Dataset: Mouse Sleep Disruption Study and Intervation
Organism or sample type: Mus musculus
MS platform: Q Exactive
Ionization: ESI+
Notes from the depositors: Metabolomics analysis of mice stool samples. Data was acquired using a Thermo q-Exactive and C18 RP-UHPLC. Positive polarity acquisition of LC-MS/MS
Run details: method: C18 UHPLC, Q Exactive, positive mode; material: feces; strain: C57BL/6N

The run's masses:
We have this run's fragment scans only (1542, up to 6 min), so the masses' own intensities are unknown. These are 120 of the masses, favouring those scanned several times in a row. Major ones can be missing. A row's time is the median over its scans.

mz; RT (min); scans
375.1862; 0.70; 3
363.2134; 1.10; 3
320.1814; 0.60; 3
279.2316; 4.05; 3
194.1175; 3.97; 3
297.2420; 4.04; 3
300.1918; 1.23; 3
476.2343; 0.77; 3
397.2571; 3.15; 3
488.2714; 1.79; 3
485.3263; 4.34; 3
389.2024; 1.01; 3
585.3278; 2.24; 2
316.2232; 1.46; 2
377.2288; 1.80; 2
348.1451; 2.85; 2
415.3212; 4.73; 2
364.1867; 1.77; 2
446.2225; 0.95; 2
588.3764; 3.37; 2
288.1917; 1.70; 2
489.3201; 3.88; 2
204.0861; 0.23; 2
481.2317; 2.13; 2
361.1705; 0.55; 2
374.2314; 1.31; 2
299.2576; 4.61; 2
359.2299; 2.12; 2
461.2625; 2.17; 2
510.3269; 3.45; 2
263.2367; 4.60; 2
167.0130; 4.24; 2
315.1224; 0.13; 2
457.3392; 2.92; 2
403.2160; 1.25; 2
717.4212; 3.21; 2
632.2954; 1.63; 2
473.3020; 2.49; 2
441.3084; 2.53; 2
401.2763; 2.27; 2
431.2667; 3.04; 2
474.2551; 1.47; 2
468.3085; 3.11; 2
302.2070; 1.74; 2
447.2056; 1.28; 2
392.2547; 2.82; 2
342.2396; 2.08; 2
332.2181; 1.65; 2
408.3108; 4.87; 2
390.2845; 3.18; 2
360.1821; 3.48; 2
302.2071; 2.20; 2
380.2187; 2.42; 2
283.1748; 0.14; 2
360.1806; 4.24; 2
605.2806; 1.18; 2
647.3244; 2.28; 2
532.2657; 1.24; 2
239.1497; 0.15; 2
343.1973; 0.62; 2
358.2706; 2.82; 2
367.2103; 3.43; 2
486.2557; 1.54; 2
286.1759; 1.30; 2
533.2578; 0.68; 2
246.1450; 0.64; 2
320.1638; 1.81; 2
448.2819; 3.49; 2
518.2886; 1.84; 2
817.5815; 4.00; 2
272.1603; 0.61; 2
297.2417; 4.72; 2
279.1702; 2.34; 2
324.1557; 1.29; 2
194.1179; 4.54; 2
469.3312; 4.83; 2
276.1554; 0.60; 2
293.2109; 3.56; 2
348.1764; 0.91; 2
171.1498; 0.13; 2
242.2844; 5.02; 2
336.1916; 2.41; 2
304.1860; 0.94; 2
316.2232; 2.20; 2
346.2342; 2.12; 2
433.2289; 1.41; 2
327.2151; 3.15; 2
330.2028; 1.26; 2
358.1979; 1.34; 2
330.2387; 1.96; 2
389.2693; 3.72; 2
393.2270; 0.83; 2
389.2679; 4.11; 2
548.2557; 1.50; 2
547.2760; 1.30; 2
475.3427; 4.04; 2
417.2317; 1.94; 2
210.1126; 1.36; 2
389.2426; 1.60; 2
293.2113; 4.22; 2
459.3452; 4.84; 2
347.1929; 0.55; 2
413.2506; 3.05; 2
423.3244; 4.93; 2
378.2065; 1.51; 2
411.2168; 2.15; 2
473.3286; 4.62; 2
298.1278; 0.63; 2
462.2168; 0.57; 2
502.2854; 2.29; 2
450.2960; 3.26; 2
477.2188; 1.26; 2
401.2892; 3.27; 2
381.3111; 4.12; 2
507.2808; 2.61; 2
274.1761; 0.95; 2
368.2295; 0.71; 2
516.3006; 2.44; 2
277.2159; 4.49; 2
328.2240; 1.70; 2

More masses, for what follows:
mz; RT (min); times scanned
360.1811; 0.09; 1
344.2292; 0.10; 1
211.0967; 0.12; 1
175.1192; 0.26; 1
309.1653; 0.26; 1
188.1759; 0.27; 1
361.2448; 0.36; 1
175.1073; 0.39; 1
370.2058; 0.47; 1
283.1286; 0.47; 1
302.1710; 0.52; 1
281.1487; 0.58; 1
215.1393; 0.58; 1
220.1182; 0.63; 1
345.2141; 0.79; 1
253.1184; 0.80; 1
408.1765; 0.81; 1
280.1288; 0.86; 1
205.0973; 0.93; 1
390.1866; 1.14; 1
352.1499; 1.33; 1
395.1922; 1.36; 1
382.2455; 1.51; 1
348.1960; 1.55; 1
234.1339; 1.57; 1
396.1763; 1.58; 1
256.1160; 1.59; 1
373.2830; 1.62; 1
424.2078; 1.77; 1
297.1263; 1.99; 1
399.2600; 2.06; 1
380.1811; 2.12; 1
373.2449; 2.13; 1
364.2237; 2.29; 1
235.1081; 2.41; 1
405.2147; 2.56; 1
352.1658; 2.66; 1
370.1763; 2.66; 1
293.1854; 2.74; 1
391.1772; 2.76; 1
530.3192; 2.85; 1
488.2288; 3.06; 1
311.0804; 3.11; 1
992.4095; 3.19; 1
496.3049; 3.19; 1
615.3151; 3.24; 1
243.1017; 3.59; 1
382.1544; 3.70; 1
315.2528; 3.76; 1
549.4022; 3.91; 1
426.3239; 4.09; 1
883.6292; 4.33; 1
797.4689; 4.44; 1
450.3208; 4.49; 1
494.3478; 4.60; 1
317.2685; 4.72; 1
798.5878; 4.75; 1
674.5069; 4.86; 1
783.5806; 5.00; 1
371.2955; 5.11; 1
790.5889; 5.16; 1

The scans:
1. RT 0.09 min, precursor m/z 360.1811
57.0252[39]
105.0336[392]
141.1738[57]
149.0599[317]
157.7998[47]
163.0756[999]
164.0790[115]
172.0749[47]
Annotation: [M+NH4]+ of C20H22O5; best candidate, uncertain: Di(propylene glycol) dibenzoate, CC(COCC(C)OC(=O)c1ccccc1)OC(=O)c1ccccc1. Class: Benzene and substituted derivatives.
Fragment ions: 172.0749 C11H10NO+ | 163.0756 C10H11O2+ | 149.0599 C9H9O2+ | 105.0336 C7H5O+
Possible structures for C20H22O5 [M+NH4]+ (probability): Di(propylene glycol) dibenzoate, CC(COCC(C)OC(=O)c1ccccc1)OC(=O)c1ccccc1 61% | 2-(2-benzoyloxypropoxy)propyl benzoate, CC(COC(=O)c1ccccc1)OCC(C)OC(=O)c1ccccc1 14% | 2-(1-benzoyloxypropan-2-yloxy)propyl benzoate, CC(COC(=O)c1ccccc1)OC(C)COC(=O)c1ccccc1 6% | 3-(3-benzoyloxypropoxy)propyl benzoate, O=C(OCCCOCCCOC(=O)c1ccccc1)c1ccccc1 4% | something else 15%

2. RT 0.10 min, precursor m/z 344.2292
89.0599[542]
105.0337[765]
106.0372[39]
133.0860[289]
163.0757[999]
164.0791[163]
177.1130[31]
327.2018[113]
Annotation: [M+NH4]+ of C14H30O8, probably heptaethylene glycol, OCCOCCOCCOCCOCCOCCOCCO. Class: Organooxygen compounds.
Fragment ions: 327.2018 C14H31O8+ loss of NH3 | 163.0757 C10H11O2+ | 133.0860 C6H13O3+ (piece *CCOCCOCCO) | 105.0337 C7H5O+ | 89.0599 C4H9O2+ (piece *CCOCCO)
Possible structures for C14H30O8 [M+NH4]+ (probability): heptaethylene glycol, OCCOCCOCCOCCOCCOCCOCCO 89% | something else 11%

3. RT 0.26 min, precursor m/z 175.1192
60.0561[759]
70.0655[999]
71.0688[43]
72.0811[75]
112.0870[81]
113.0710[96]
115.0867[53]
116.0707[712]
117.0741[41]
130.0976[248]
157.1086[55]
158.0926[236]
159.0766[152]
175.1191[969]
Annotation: [M+H]+ of Arginine (C6H14N4O2); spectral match. N=C(N)NCCCC(N)C(=O)O Regioisomers cannot be ruled out by MS2. (Organic acids and derivatives / Carboxylic acids and derivatives).
Fragment ions: 175.1191 precursor | 158.0926 C6H12N3O2+ loss of NH3 | 157.1086 C6H13N4O+ loss of H2O | 130.0976 C5H12N3O+ loss of CH3NO | 116.0707 C5H10NO2+ (piece *CCCC(N)C(=O)O) | 115.0867 C5H11N2O+ loss of CH4N2O | 113.0710 C5H9N2O+ loss of CH6N2O | 112.0870 C5H10N3+ loss of CH5NO2 | 72.0811 C4H10N+ | 70.0655 C4H8N+

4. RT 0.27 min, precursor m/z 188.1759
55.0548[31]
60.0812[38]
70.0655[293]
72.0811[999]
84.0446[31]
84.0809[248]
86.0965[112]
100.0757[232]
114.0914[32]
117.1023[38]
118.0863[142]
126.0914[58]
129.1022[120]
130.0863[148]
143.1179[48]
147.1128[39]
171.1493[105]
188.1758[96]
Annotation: [M+H]+, C9H21N3O, CC(=O)NCCCNCCCCN, N1-Acetylspermidine [level 2] Isomers are not excluded. Compound class: Organic acids and derivatives > Carboximidic acids and derivatives.
Fragment ions: 188.1758 precursor | 171.1493 C9H19N2O+ loss of NH3 | 143.1179 C7H15N2O+ loss of C2H7N | 117.1023 C5H13N2O+ (piece *NCCCNC(C)=O) | 114.0914 C6H12NO+ loss of C3H10N2 | 100.0757 C5H10NO+ (piece *CCCNC(C)=O) | 86.0965 C5H12N+ | 84.0809 C5H10N+ | 84.0446 C4H6NO+ | 72.0811 C4H10N+ (piece *CCCCN) | 70.0655 C4H8N+ | 60.0812 C3H10N+ | 55.0548 C4H7+

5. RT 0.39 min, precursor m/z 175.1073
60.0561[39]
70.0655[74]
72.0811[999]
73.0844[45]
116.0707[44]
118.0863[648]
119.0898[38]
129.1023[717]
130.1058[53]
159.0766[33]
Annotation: [M+H]+ of Gly-Val (C7H14N2O3); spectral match. CC(C)C(NC(=O)CN)C(=O)O. Class: Carboxylic acids and derivatives.
Fragment ions: 159.0766 C6H11N2O3+ loss of CH4 | 118.0863 C5H12NO2+ (piece *NC(C(=O)O)C(C)C) | 116.0707 C5H10NO2+ (piece *NC(C(=O)O)C(C)C) | 72.0811 C4H10N+ valine immonium | 70.0655 C4H8N+

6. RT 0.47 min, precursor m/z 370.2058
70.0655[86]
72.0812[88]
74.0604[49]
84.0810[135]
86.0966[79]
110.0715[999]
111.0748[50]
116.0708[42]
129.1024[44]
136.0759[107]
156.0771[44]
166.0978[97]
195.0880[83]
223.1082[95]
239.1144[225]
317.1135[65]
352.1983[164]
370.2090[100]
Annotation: [M+H]+ of C16H27N5O5; a weak lead is CCC(C)C(NC(=O)C(N)Cc1cnc[nH]1)C(=O)NC(C(=O)O)C(C)O or something close to it. Class: Polypeptides.
Fragment ions: 370.2090 precursor | 352.1983 C16H26N5O4+ loss of H2O | 239.1144 C10H15N4O3+ | 223.1082 C11H15N2O3+ | 195.0880 C8H11N4O2+ | 166.0978 C8H12N3O+ | 156.0771 C6H10N3O2+ | 136.0759 C8H10NO+ | 116.0708 C5H10NO2+ | 110.0715 C5H8N3+ | 86.0966 C5H12N+ | 84.0810 C5H10N+ | 74.0604 C3H8NO+ | 72.0812 C4H10N+ | 70.0655 C4H8N+

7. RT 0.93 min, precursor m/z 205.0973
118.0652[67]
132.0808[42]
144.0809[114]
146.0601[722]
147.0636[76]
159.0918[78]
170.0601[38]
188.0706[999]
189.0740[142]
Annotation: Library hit: Tryptophan; C11H12N2O2; [M+H]+; NC(Cc1c[nH]c2ccccc12)C(=O)O. Alternative with the same formula: O=C(O)CNCc1c[nH]c2ccccc12. (Organoheterocyclic compounds / Indoles and derivatives).
Fragment ions: 188.0706 C11H10NO2+ loss of NH3 | 170.0601 C11H8NO+ loss of H2O + NH3 | 159.0918 C10H11N2+ loss of CH2O2 | 146.0601 C9H8NO+ loss of C2H5NO | 144.0809 C10H10N+ loss of CH3NO2 | 132.0808 C9H10N+ loss of C2H3NO2 | 118.0652 C8H8N+ loss of C3H5NO2

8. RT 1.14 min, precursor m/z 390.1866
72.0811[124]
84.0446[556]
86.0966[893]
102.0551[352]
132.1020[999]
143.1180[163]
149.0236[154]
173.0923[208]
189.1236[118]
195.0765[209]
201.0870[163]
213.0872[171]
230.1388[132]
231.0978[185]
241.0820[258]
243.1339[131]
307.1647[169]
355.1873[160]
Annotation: [M+H]+ of C16H27N3O8; a weak lead is Glu-Glu-Ile, CCC(C)C(NC(=O)C(CCC(=O)O)NC(=O)C(N)CCC(=O)O)C(=O)O or something close to it.
Fragment ions: 243.1339 C11H19N2O4+ | 241.0820 C10H13N2O5+ | 231.0978 C9H15N2O5+ | 230.1388 C11H20NO4+ | 213.0872 C9H13N2O4+ | 201.0870 C8H13N2O4+ | 195.0765 C9H11N2O3+ | 189.1236 C8H17N2O3+ | 173.0923 C7H13N2O3+ | 149.0236 C8H5O3+ | 143.1180 C7H15N2O+ | 132.1020 C6H14NO2+ | 102.0551 C4H8NO2+ | 86.0966 C5H12N+ | 84.0446 C4H6NO+ | 72.0811 C4H10N+
Possible structures for C16H27N3O8 [M+H]+ (probability): Glu-Glu-Ile, CCC(C)C(NC(=O)C(CCC(=O)O)NC(=O)C(N)CCC(=O)O)C(=O)O 11% | Glu-Glu-Leu, CC(C)CC(NC(=O)C(CCC(=O)O)NC(=O)C(N)CCC(=O)O)C(=O)O 8% | something else 81%

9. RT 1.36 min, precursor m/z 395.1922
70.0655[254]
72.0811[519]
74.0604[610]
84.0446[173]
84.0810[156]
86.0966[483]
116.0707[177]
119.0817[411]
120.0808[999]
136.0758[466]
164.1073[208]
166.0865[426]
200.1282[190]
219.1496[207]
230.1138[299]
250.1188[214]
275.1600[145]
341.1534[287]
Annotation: [M+H]+ of C18H26N4O6; a weak lead is Gln-Thr-Phe, CC(O)C(NC(=O)C(N)CCC(N)=O)C(=O)NC(Cc1ccccc1)C(=O)O or something close to it. This scan alone may not settle the call.
Fragment ions: 275.1600 C12H23N2O5+ | 250.1188 C12H16N3O3+ | 230.1138 C9H16N3O4+ | 219.1496 C13H19N2O+ | 200.1282 C10H18NO3+ | 166.0865 C9H12NO2+ | 164.1073 C10H14NO+ | 136.0758 C8H10NO+ | 119.0817 C4H11N2O2+ | 116.0707 C5H10NO2+ | 86.0966 C5H12N+ | 84.0810 C5H10N+ | 84.0446 C4H6NO+ | 74.0604 C3H8NO+ | 72.0811 C4H10N+ | 70.0655 C4H8N+

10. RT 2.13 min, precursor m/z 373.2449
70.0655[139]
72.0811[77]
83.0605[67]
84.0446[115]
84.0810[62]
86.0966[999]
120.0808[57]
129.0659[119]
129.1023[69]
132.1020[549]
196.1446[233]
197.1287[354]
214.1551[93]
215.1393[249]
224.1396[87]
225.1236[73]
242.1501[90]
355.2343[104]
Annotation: [M+H]+ of C17H32N4O5; a weak lead is Gln-Leu-Ile, CCC(C)C(NC(=O)C(CC(C)C)NC(=O)C(N)CCC(N)=O)C(=O)O or something close to it. Class: Carboxylic acids and derivatives.
Fragment ions: 355.2343 C17H31N4O4+ loss of H2O | 242.1501 C11H20N3O3+ | 225.1236 C11H17N2O3+ | 224.1396 C11H18N3O2+ | 215.1393 C10H19N2O3+ | 214.1551 C10H20N3O2+ | 197.1287 C10H17N2O2+ | 196.1446 C10H18N3O+ | 132.1020 C6H14NO2+ | 129.0659 C5H9N2O2+ | 86.0966 C5H12N+ | 84.0810 C5H10N+ | 84.0446 C4H6NO+ | 83.0605 C4H7N2+ | 72.0811 C4H10N+ | 70.0655 C4H8N+

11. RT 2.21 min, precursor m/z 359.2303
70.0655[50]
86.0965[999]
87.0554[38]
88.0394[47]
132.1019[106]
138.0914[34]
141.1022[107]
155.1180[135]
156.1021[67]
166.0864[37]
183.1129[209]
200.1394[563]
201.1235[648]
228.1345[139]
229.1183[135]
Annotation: [M+H]+ of C16H30N4O5; a weak lead is Asn-Leu-Ile, CCC(C)C(NC(=O)C(CC(C)C)NC(=O)C(N)CC(N)=O)C(=O)O or something close to it. Class: Polypeptides.
Fragment ions: 229.1183 C10H17N2O4+ | 228.1345 C10H18N3O3+ | 201.1235 C9H17N2O3+ | 200.1394 C9H18N3O2+ | 183.1129 C9H15N2O2+ | 156.1021 C8H14NO2+ | 155.1180 C8H15N2O+ | 141.1022 C7H13N2O+ | 132.1019 C6H14NO2+ | 88.0394 C3H6NO2+ | 86.0965 C5H12N+ | 70.0655 C4H8N+

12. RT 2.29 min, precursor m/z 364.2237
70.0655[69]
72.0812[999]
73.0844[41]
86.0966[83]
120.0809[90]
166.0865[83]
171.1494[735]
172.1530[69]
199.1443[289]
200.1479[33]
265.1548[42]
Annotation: [M+H]+ of C19H29N3O4; probably Val-Val-Phe, CC(C)C(N)C(=O)NC(C(=O)NC(Cc1ccccc1)C(=O)O)C(C)C or a near isomer. Class: Polypeptides.
Fragment ions: 265.1548 C14H21N2O3+ loss of C5H9NO | 199.1443 C10H19N2O2+ | 171.1494 C9H19N2O+ | 166.0865 C9H12NO2+ | 86.0966 C5H12N+ | 72.0812 C4H10N+ | 70.0655 C4H8N+

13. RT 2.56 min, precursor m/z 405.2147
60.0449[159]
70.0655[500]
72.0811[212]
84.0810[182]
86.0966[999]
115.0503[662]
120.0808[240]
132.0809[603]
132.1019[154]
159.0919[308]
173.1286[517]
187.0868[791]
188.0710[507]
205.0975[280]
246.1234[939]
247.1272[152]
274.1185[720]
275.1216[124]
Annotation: [M+H]+ of C20H28N4O5; a weak lead is CCC(C)C(NC(=O)C(Cc1c[nH]c2ccccc12)NC(=O)C(N)CO)C(=O)O or something close to it. Class: Carboxylic acids and derivatives.
Fragment ions: 274.1185 C14H16N3O3+ | 246.1234 C13H16N3O2+ | 205.0975 C11H13N2O2+ | 188.0710 C11H10NO2+ | 187.0868 C11H11N2O+ | 173.1286 C8H17N2O2+ | 159.0919 C10H11N2+ | 132.1019 C6H14NO2+ | 132.0809 C9H10N+ | 115.0503 C4H7N2O2+ | 86.0966 C5H12N+ | 84.0810 C5H10N+ | 72.0811 C4H10N+ | 70.0655 C4H8N+ | 60.0449 C2H6NO+
Possible structures for C20H28N4O5 [M+H]+ (probability): CCC(C)C(NC(=O)C(Cc1c[nH]c2ccccc12)NC(=O)C(N)CO)C(=O)O 14% | CC(C)CC(NC(=O)C(Cc1c[nH]c2ccccc12)NC(=O)C(N)CO)C(=O)O 10% | something else 76%

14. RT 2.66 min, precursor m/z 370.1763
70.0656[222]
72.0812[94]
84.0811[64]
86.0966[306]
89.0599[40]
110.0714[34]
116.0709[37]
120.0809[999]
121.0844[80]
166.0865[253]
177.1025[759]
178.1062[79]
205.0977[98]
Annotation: [M+H]+ of C20H23N3O4; a weak lead is Gly-Phe-Phe, NCC(=O)NC(Cc1ccccc1)C(=O)NC(Cc1ccccc1)C(=O)O or something close to it. Class: Carboxylic acids and derivatives.
Fragment ions: 205.0977 C11H13N2O2+ | 177.1025 C10H13N2O+ | 166.0865 C9H12NO2+ | 86.0966 C5H12N+ | 84.0811 C5H10N+ | 72.0812 C4H10N+ | 70.0656 C4H8N+

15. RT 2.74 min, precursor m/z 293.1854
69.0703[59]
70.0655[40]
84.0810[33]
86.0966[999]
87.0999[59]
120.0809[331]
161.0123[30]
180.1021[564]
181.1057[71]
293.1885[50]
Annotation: [M+H]+ of C16H24N2O3; a weak lead is COC(=O)C(Cc1ccccc1)NC(=O)C(N)CC(C)C or something close to it. Class: Carboxylic acids and derivatives.
Fragment ions: 293.1885 precursor | 180.1021 C10H14NO2+ | 86.0966 C5H12N+ | 69.0703 C5H9+

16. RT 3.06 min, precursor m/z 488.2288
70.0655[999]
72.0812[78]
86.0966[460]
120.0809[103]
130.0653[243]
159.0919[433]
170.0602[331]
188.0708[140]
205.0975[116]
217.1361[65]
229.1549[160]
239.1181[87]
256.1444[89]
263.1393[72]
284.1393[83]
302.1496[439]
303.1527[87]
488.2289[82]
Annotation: [M+H]+ of C27H29N5O4; probably NC(Cc1c[nH]c2ccccc12)C(=O)N1CCCC1C(=O)NC(Cc1c[nH]c2ccccc12)C(=O)O or a near isomer.
Fragment ions: 488.2289 precursor | 302.1496 C16H20N3O3+ | 284.1393 C16H18N3O2+ | 263.1393 C14H19N2O3+ | 256.1444 C15H18N3O+ | 239.1181 C15H15N2O+ | 229.1549 C11H21N2O3+ | 205.0975 C11H13N2O2+ | 188.0708 C11H10NO2+ | 170.0602 C11H8NO+ | 159.0919 C10H11N2+ | 130.0653 C9H8N+ | 86.0966 C5H12N+ | 72.0812 C4H10N+ | 70.0655 C4H8N+

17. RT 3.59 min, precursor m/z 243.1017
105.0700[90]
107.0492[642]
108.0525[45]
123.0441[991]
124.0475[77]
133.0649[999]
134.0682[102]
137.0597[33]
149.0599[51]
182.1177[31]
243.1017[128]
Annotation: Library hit: Equol; C15H14O3; [M+H]+; Oc1ccc(C2COc3cc(O)ccc3C2)cc1. Class: Phenylpropanoids and polyketides > Isoflavonoids.
Fragment ions: 243.1017 precursor | 149.0599 C9H9O2+ (piece *C1COc2cc(O)ccc2C1) | 137.0597 C8H9O2+ | 133.0649 C9H9O+ | 123.0441 C7H7O2+ | 107.0492 C7H7O+ hydroxybenzyl | 105.0700 C8H9+

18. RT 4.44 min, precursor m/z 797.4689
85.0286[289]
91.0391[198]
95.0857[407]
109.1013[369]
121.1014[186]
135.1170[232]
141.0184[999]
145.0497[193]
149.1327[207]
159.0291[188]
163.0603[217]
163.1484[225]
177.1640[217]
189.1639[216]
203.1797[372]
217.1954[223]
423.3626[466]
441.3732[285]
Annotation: [M+H]+ of C42H68O14; a weak lead is Soyasaponin III, CC1(C)CC(O)C2(C)CCC3(C)C(=CCC4C5(C)CCC(OC6OC(C(=O)O)C(O)C(O)C6OC6OC(CO)C(O)C(O)C6O)C(C)(CO)C5CCC43C)C2C1 or something close to it.
Fragment ions: 441.3732 C30H49O2+ | 423.3626 C30H47O+ | 217.1954 C16H25+ | 203.1797 C15H23+ | 189.1639 C14H21+ | 177.1640 C13H21+ | 163.1484 C12H19+ | 163.0603 C6H11O5+ | 159.0291 C6H7O5+ | 149.1327 C11H17+ | 145.0497 C6H9O4+ | 141.0184 C6H5O4+ | 135.1170 C10H15+ | 121.1014 C9H13+ | 109.1013 C8H13+ | 95.0857 C7H11+ | 91.0391 C3H7O3+ | 85.0286 C4H5O2+
Possible structures for C42H68O14 [M+H]+ (probability): Soyasaponin III, CC1(C)CC(O)C2(C)CCC3(C)C(=CCC4C5(C)CCC(OC6OC(C(=O)O)C(O)C(O)C6OC6OC(CO)C(O)C(O)C6O)C(C)(CO)C5CCC43C)C2C1 29% | something else 71%

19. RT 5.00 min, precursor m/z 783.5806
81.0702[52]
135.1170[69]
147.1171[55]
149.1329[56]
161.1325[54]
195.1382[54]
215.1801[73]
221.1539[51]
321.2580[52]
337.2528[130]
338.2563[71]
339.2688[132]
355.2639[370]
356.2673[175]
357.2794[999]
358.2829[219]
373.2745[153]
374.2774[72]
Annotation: [M+H]+ of C48H78O8; a weak lead is CC(CCC(=O)O)C1CCC2C3C(O)CC4CC(OC(=O)CCC(C)C5CCC6C7C(O)CC8CC(O)CCC8(C)C7CC(O)C56C)CCC4(C)C3CCC12C or something close to it.
Fragment ions: 373.2745 C24H37O3+ | 357.2794 C24H37O2+ | 355.2639 C24H35O2+ | 339.2688 C24H35O+ | 337.2528 C24H33O+ | 321.2580 C24H33+ | 221.1539 C14H21O2+ | 215.1801 C16H23+ | 195.1382 C12H19O2+ | 161.1325 C12H17+ | 149.1329 C11H17+ | 147.1171 C11H15+ | 135.1170 C10H15+ | 81.0702 C6H9+
Possible structures for C48H78O8 [M+H]+ (probability): CC(CCC(=O)O)C1CCC2C3C(O)CC4CC(OC(=O)CCC(C)C5CCC6C7C(O)CC8CC(O)CCC8(C)C7CC(O)C56C)CCC4(C)C3CCC12C 38% | CC(CCC(=O)OC1CCC2(C)C(C1)CC(O)C1C2CC(O)C2(C)C(C(C)CCC(=O)O)CCC12)C1CCC2C3CCC4CC(O)CCC4(C)C3CC(O)C12C 10% | CC(CCC(=O)OC1CCC2(C)C(C1)CC(O)C1C2CC(O)C2(C)C(C(C)CCC(=O)O)CCC12)C1CCC2C3C(O)CC4CC(O)CCC4(C)C3CCC12C 7% | something else 45%

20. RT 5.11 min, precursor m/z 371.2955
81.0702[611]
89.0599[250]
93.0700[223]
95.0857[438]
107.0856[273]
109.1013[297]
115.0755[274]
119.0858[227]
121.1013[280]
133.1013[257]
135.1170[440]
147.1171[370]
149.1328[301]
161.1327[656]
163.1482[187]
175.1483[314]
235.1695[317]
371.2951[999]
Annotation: [M+H-2H2O]+ of C25H42O4; probably Methyl Deoxycholate, COC(=O)CCC(C)C1CCC2C3CCC4CC(O)CCC4(C)C3CC(O)C12C or a near isomer. Class: Steroids and steroid derivatives.
Fragment ions: 371.2951 precursor | 235.1695 C15H23O2+ | 175.1483 C13H19+ | 163.1482 C12H19+ | 161.1327 C12H17+ | 149.1328 C11H17+ | 147.1171 C11H15+ | 135.1170 C10H15+ | 133.1013 C10H13+ | 121.1013 C9H13+ | 119.0858 C9H11+ | 115.0755 C6H11O2+ | 109.1013 C8H13+ | 107.0856 C8H11+ | 95.0857 C7H11+ | 93.0700 C7H9+ | 81.0702 C6H9+
Possible structures (probability): Methyl Deoxycholate, COC(=O)CCC(C)C1CCC2C3CCC4CC(O)CCC4(C)C3CC(O)C12C as [M+H-2H2O]+ 48% | COC(=O)CCC(C)C1CCC2C3C(O)CC4CC(O)CCC4(C)C3CCC12C as [M+H-2H2O]+ 6% | COC(=O)CCC(C)C1CCC2C3CCC4C=CCCC4(C)C3CC(O)C12C as [M+H-H2O]+ 5% | COC(=O)CCC(C)C1CCC2C3CCC4CC(O)CCC4(C)C3C(O)CC12C as [M+H-2H2O]+ 5% | CC(CCC(=O)O)C1(C)CCC2C3C(O)CC4CC(O)CCC4(C)C3CCC21C as [M+H-2H2O]+ 3% | something else 33%

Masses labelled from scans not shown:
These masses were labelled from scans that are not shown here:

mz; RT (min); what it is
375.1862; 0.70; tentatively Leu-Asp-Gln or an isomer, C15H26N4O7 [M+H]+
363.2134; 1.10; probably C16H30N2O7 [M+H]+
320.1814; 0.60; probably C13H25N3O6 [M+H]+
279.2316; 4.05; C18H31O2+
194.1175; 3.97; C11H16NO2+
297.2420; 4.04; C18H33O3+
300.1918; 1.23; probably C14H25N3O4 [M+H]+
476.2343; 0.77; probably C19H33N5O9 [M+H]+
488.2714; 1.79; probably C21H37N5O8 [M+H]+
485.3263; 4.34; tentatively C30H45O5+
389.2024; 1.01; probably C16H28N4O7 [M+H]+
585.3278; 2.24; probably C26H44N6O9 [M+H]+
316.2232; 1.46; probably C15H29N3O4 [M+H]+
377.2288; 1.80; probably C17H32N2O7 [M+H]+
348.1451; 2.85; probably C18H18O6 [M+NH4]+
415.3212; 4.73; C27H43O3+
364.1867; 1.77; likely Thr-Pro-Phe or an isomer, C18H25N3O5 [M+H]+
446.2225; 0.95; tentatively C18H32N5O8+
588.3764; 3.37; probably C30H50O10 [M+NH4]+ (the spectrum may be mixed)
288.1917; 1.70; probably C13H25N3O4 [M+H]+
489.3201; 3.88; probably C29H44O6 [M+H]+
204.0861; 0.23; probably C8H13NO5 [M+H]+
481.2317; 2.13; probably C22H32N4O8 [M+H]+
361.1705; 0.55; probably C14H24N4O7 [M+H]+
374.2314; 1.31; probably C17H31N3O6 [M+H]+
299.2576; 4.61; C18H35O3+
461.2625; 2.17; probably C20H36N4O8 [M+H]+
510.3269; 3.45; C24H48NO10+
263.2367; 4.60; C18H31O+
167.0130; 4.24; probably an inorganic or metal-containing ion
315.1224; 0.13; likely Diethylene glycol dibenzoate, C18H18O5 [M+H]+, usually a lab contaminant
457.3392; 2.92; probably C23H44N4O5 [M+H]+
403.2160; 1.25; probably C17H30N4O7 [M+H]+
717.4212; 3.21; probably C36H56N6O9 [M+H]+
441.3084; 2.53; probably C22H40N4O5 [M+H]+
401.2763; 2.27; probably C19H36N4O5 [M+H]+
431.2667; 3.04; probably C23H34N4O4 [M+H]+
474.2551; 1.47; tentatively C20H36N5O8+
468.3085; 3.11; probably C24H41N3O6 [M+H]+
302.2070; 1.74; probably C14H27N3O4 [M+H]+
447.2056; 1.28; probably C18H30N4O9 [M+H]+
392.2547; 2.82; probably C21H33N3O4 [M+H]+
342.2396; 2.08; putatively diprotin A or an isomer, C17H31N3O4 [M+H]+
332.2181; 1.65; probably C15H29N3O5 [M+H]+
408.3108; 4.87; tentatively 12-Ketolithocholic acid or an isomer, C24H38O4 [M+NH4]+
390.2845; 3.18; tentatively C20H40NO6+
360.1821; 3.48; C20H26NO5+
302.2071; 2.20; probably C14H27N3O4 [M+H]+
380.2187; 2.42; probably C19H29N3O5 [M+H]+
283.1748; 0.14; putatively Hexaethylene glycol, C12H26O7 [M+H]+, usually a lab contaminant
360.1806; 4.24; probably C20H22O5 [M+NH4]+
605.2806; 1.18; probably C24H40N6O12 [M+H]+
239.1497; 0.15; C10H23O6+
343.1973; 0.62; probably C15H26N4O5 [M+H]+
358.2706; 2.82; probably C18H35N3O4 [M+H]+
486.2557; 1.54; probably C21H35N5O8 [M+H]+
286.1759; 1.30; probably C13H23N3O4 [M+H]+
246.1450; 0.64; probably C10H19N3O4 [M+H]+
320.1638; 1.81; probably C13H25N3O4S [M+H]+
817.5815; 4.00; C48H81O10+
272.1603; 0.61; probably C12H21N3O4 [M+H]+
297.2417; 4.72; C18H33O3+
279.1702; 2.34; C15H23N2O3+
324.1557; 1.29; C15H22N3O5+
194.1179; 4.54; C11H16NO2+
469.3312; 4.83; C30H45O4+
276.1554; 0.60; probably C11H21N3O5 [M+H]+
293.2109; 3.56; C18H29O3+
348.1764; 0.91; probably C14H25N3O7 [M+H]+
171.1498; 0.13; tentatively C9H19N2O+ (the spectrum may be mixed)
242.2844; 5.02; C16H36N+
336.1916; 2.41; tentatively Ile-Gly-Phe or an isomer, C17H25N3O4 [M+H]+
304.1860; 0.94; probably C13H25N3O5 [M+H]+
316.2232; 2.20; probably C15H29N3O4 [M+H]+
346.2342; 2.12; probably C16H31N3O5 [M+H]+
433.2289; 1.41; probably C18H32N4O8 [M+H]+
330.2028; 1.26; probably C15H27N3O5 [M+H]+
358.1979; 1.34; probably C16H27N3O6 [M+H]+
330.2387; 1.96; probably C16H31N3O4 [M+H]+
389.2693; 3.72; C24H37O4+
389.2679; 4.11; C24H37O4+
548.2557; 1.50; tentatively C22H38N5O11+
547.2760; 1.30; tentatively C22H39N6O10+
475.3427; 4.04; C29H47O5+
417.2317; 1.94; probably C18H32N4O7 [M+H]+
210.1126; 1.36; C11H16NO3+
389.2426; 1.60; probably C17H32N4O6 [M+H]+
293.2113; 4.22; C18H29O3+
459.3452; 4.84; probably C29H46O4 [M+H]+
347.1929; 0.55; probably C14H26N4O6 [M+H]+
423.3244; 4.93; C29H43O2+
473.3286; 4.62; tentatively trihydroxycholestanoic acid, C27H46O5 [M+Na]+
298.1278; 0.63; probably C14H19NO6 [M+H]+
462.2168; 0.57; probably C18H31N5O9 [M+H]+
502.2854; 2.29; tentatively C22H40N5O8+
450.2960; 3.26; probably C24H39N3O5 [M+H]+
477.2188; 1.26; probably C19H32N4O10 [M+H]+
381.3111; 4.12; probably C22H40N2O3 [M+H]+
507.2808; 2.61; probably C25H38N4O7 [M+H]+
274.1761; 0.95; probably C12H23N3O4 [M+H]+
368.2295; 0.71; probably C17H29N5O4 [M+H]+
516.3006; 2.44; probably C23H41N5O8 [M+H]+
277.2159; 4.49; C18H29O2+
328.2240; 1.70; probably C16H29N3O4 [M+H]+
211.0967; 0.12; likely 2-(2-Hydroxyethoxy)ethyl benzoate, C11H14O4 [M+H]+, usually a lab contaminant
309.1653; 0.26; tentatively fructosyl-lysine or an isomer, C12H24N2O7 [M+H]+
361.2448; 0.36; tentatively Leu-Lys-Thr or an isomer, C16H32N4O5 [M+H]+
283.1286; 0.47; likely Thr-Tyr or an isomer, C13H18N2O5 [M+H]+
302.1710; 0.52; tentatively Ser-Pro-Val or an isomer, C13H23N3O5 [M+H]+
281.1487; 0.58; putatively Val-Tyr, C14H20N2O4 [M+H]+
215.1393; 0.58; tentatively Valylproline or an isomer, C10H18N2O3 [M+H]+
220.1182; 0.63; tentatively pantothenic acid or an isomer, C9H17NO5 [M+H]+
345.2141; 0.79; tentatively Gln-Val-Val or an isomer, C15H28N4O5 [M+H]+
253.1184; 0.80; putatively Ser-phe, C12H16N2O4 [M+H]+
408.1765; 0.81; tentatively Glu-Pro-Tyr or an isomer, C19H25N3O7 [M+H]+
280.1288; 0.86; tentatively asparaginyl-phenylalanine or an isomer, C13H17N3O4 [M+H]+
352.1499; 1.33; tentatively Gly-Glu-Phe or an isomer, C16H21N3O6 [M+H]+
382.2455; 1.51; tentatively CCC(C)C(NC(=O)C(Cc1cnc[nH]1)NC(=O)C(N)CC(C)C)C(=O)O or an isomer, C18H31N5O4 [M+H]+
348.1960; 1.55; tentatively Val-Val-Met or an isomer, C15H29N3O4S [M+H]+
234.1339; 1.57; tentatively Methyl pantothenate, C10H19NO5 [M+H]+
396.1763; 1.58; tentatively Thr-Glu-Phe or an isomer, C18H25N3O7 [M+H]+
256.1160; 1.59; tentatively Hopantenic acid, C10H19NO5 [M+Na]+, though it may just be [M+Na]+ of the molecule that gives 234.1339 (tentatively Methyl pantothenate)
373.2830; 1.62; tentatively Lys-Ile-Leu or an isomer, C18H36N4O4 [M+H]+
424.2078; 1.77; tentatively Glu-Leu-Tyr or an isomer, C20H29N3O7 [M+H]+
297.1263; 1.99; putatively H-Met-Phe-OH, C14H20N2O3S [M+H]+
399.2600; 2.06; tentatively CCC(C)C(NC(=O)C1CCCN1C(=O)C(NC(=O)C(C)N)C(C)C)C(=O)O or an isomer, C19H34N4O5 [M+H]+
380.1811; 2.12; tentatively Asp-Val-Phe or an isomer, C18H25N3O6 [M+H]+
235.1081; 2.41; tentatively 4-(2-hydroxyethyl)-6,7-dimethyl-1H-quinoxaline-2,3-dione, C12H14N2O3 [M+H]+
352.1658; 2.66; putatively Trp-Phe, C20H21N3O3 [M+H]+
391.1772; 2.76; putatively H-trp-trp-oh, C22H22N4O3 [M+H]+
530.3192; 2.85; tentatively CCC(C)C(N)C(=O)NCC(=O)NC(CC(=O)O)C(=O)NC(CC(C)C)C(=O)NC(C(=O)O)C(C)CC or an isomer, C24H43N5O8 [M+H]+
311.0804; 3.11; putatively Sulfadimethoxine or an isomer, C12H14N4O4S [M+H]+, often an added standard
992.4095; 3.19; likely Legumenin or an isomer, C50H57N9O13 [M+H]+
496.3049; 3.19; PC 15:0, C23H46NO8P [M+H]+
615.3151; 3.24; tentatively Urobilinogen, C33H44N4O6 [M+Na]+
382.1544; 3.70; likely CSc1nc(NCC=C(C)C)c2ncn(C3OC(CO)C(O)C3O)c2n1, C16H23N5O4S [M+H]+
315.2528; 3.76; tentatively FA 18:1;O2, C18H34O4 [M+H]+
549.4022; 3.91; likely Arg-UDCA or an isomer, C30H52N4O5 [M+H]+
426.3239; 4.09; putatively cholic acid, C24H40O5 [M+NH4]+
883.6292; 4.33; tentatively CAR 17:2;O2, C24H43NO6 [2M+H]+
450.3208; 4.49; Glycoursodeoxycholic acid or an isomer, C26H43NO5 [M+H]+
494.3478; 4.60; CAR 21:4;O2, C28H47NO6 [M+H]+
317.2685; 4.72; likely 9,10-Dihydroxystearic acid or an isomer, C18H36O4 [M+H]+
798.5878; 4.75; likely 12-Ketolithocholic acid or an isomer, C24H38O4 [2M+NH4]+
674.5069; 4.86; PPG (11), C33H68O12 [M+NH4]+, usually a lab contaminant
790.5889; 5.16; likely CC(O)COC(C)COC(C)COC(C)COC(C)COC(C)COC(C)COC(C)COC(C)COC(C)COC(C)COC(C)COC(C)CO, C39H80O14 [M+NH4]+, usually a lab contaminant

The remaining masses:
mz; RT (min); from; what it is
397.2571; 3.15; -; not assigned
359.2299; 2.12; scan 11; tentatively Asn-Leu-Ile or an isomer, C16H30N4O5 [M+H]+
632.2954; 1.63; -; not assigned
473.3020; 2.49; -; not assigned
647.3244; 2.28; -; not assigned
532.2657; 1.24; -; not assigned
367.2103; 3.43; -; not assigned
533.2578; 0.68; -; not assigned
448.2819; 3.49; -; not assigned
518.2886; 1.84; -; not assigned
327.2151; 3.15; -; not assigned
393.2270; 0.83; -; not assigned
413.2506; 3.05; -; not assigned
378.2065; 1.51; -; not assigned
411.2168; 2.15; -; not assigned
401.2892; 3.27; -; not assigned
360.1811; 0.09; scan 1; tentatively Di(propylene glycol) dibenzoate, C20H22O5 [M+NH4]+, usually a lab contaminant
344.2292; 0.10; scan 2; likely heptaethylene glycol, C14H30O8 [M+NH4]+, usually a lab contaminant
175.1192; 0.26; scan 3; putatively Arginine, C6H14N4O2 [M+H]+
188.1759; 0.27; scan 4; putatively N1-Acetylspermidine, C9H21N3O [M+H]+
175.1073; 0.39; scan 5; putatively Gly-Val, C7H14N2O3 [M+H]+
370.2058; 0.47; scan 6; tentatively CCC(C)C(NC(=O)C(N)Cc1cnc[nH]1)C(=O)NC(C(=O)O)C(C)O or an isomer, C16H27N5O5 [M+H]+
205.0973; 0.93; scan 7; putatively Tryptophan or an isomer, C11H12N2O2 [M+H]+
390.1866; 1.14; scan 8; tentatively Glu-Glu-Ile or an isomer, C16H27N3O8 [M+H]+
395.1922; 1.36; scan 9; tentatively Gln-Thr-Phe or an isomer, C18H26N4O6 [M+H]+
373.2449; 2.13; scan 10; tentatively Gln-Leu-Ile or an isomer, C17H32N4O5 [M+H]+
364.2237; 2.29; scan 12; likely Val-Val-Phe or an isomer, C19H29N3O4 [M+H]+
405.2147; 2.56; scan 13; tentatively CCC(C)C(NC(=O)C(Cc1c[nH]c2ccccc12)NC(=O)C(N)CO)C(=O)O or an isomer, C20H28N4O5 [M+H]+
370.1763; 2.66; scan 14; tentatively Gly-Phe-Phe or an isomer, C20H23N3O4 [M+H]+
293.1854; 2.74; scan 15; tentatively COC(=O)C(Cc1ccccc1)NC(=O)C(N)CC(C)C or an isomer, C16H24N2O3 [M+H]+
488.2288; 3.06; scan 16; likely NC(Cc1c[nH]c2ccccc12)C(=O)N1CCCC1C(=O)NC(Cc1c[nH]c2ccccc12)C(=O)O or an isomer, C27H29N5O4 [M+H]+
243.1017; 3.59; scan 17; putatively Equol, C15H14O3 [M+H]+
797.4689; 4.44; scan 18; tentatively Soyasaponin III or an isomer, C42H68O14 [M+H]+
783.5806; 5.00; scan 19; tentatively CC(CCC(=O)O)C1CCC2C3C(O)CC4CC(OC(=O)CCC(C)C5CCC6C7C(O)CC8CC(O)CCC8(C)C7CC(O)C56C)CCC4(C)C3CCC12C or an isomer, C48H78O8 [M+H]+
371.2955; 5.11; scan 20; likely Methyl Deoxycholate or an isomer, C25H42O4 [M+H-2H2O]+

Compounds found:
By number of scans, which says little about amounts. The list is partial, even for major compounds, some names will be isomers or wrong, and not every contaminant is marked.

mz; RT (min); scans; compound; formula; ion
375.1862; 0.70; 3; tentatively Leu-Asp-Gln or an isomer; C15H26N4O7; [M+H]+
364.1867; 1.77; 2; likely Thr-Pro-Phe or an isomer; C18H25N3O5; [M+H]+
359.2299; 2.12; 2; tentatively Asn-Leu-Ile or an isomer; C16H30N4O5; [M+H]+
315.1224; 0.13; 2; likely Diethylene glycol dibenzoate, usually a lab contaminant; C18H18O5; [M+H]+
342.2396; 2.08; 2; putatively diprotin A or an isomer; C17H31N3O4; [M+H]+
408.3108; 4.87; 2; tentatively 12-Ketolithocholic acid or an isomer; C24H38O4; [M+NH4]+
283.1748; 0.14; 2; putatively Hexaethylene glycol, usually a lab contaminant; C12H26O7; [M+H]+
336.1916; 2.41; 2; tentatively Ile-Gly-Phe or an isomer; C17H25N3O4; [M+H]+
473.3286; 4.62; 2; tentatively trihydroxycholestanoic acid; C27H46O5; [M+Na]+
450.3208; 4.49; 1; Glycoursodeoxycholic acid or an isomer; C26H43NO5; [M+H]+
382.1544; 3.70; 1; likely CSc1nc(NCC=C(C)C)c2ncn(C3OC(CO)C(O)C3O)c2n1; C16H23N5O4S; [M+H]+
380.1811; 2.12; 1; tentatively Asp-Val-Phe or an isomer; C18H25N3O6; [M+H]+
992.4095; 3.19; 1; likely Legumenin or an isomer; C50H57N9O13; [M+H]+
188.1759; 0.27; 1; putatively N1-Acetylspermidine; C9H21N3O; [M+H]+
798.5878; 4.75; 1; likely 12-Ketolithocholic acid or an isomer; C24H38O4; [2M+NH4]+
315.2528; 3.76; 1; tentatively FA 18:1;O2; C18H34O4; [M+H]+
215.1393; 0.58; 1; tentatively Valylproline or an isomer; C10H18N2O3; [M+H]+
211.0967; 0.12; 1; likely 2-(2-Hydroxyethoxy)ethyl benzoate, usually a lab contaminant; C11H14O4; [M+H]+
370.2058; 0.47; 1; tentatively CCC(C)C(NC(=O)C(N)Cc1cnc[nH]1)C(=O)NC(C(=O)O)C(C)O or an isomer; C16H27N5O5; [M+H]+
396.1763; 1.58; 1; tentatively Thr-Glu-Phe or an isomer; C18H25N3O7; [M+H]+
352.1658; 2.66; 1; putatively Trp-Phe; C20H21N3O3; [M+H]+
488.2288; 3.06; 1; likely NC(Cc1c[nH]c2ccccc12)C(=O)N1CCCC1C(=O)NC(Cc1c[nH]c2ccccc12)C(=O)O or an isomer; C27H29N5O4; [M+H]+
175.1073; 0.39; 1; putatively Gly-Val; C7H14N2O3; [M+H]+
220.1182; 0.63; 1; tentatively pantothenic acid or an isomer; C9H17NO5; [M+H]+
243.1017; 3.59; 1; putatively Equol; C15H14O3; [M+H]+
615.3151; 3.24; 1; tentatively Urobilinogen; C33H44N4O6; [M+Na]+
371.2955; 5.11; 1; likely Methyl Deoxycholate or an isomer; C25H42O4; [M+H-2H2O]+
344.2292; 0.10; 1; likely heptaethylene glycol, usually a lab contaminant; C14H30O8; [M+NH4]+
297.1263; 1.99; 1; putatively H-Met-Phe-OH; C14H20N2O3S; [M+H]+
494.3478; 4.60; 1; CAR 21:4;O2; C28H47NO6; [M+H]+
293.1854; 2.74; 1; tentatively COC(=O)C(Cc1ccccc1)NC(=O)C(N)CC(C)C or an isomer; C16H24N2O3; [M+H]+
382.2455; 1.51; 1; tentatively CCC(C)C(NC(=O)C(Cc1cnc[nH]1)NC(=O)C(N)CC(C)C)C(=O)O or an isomer; C18H31N5O4; [M+H]+
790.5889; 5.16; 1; likely CC(O)COC(C)COC(C)COC(C)COC(C)COC(C)COC(C)COC(C)COC(C)COC(C)COC(C)COC(C)COC(C)CO, usually a lab contaminant; C39H80O14; [M+NH4]+
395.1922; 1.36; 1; tentatively Gln-Thr-Phe or an isomer; C18H26N4O6; [M+H]+
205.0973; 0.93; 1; putatively Tryptophan or an isomer; C11H12N2O2; [M+H]+
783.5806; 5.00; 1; tentatively CC(CCC(=O)O)C1CCC2C3C(O)CC4CC(OC(=O)CCC(C)C5CCC6C7C(O)CC8CC(O)CCC8(C)C7CC(O)C56C)CCC4(C)C3CCC12C or an isomer; C48H78O8; [M+H]+
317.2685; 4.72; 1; likely 9,10-Dihydroxystearic acid or an isomer; C18H36O4; [M+H]+
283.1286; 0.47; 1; likely Thr-Tyr or an isomer; C13H18N2O5; [M+H]+
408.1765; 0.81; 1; tentatively Glu-Pro-Tyr or an isomer; C19H25N3O7; [M+H]+
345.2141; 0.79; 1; tentatively Gln-Val-Val or an isomer; C15H28N4O5; [M+H]+
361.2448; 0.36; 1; tentatively Leu-Lys-Thr or an isomer; C16H32N4O5; [M+H]+
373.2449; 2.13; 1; tentatively Gln-Leu-Ile or an isomer; C17H32N4O5; [M+H]+
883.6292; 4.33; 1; tentatively CAR 17:2;O2; C24H43NO6; [2M+H]+
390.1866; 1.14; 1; tentatively Glu-Glu-Ile or an isomer; C16H27N3O8; [M+H]+
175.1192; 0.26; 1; putatively Arginine; C6H14N4O2; [M+H]+
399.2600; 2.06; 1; tentatively CCC(C)C(NC(=O)C1CCCN1C(=O)C(NC(=O)C(C)N)C(C)C)C(=O)O or an isomer; C19H34N4O5; [M+H]+
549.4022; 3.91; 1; likely Arg-UDCA or an isomer; C30H52N4O5; [M+H]+
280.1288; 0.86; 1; tentatively asparaginyl-phenylalanine or an isomer; C13H17N3O4; [M+H]+
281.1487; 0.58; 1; putatively Val-Tyr; C14H20N2O4; [M+H]+
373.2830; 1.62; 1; tentatively Lys-Ile-Leu or an isomer; C18H36N4O4; [M+H]+
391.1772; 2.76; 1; putatively H-trp-trp-oh; C22H22N4O3; [M+H]+
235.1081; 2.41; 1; tentatively 4-(2-hydroxyethyl)-6,7-dimethyl-1H-quinoxaline-2,3-dione; C12H14N2O3; [M+H]+
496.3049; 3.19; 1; PC 15:0; C23H46NO8P; [M+H]+
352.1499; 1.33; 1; tentatively Gly-Glu-Phe or an isomer; C16H21N3O6; [M+H]+
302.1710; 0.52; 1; tentatively Ser-Pro-Val or an isomer; C13H23N3O5; [M+H]+
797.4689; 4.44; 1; tentatively Soyasaponin III or an isomer; C42H68O14; [M+H]+
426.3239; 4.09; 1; putatively cholic acid; C24H40O5; [M+NH4]+
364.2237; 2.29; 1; likely Val-Val-Phe or an isomer; C19H29N3O4; [M+H]+
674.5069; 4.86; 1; PPG (11), usually a lab contaminant; C33H68O12; [M+NH4]+
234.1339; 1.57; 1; tentatively Methyl pantothenate; C10H19NO5; [M+H]+
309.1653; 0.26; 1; tentatively fructosyl-lysine or an isomer; C12H24N2O7; [M+H]+
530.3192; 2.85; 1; tentatively CCC(C)C(N)C(=O)NCC(=O)NC(CC(=O)O)C(=O)NC(CC(C)C)C(=O)NC(C(=O)O)C(C)CC or an isomer; C24H43N5O8; [M+H]+
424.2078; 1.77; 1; tentatively Glu-Leu-Tyr or an isomer; C20H29N3O7; [M+H]+
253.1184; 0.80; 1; putatively Ser-phe; C12H16N2O4; [M+H]+
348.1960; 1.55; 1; tentatively Val-Val-Met or an isomer; C15H29N3O4S; [M+H]+
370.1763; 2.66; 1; tentatively Gly-Phe-Phe or an isomer; C20H23N3O4; [M+H]+
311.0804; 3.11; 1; putatively Sulfadimethoxine or an isomer, often an added standard; C12H14N4O4S; [M+H]+
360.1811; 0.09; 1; tentatively Di(propylene glycol) dibenzoate, usually a lab contaminant; C20H22O5; [M+NH4]+
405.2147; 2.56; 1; tentatively CCC(C)C(NC(=O)C(Cc1c[nH]c2ccccc12)NC(=O)C(N)CO)C(=O)O or an isomer; C20H28N4O5; [M+H]+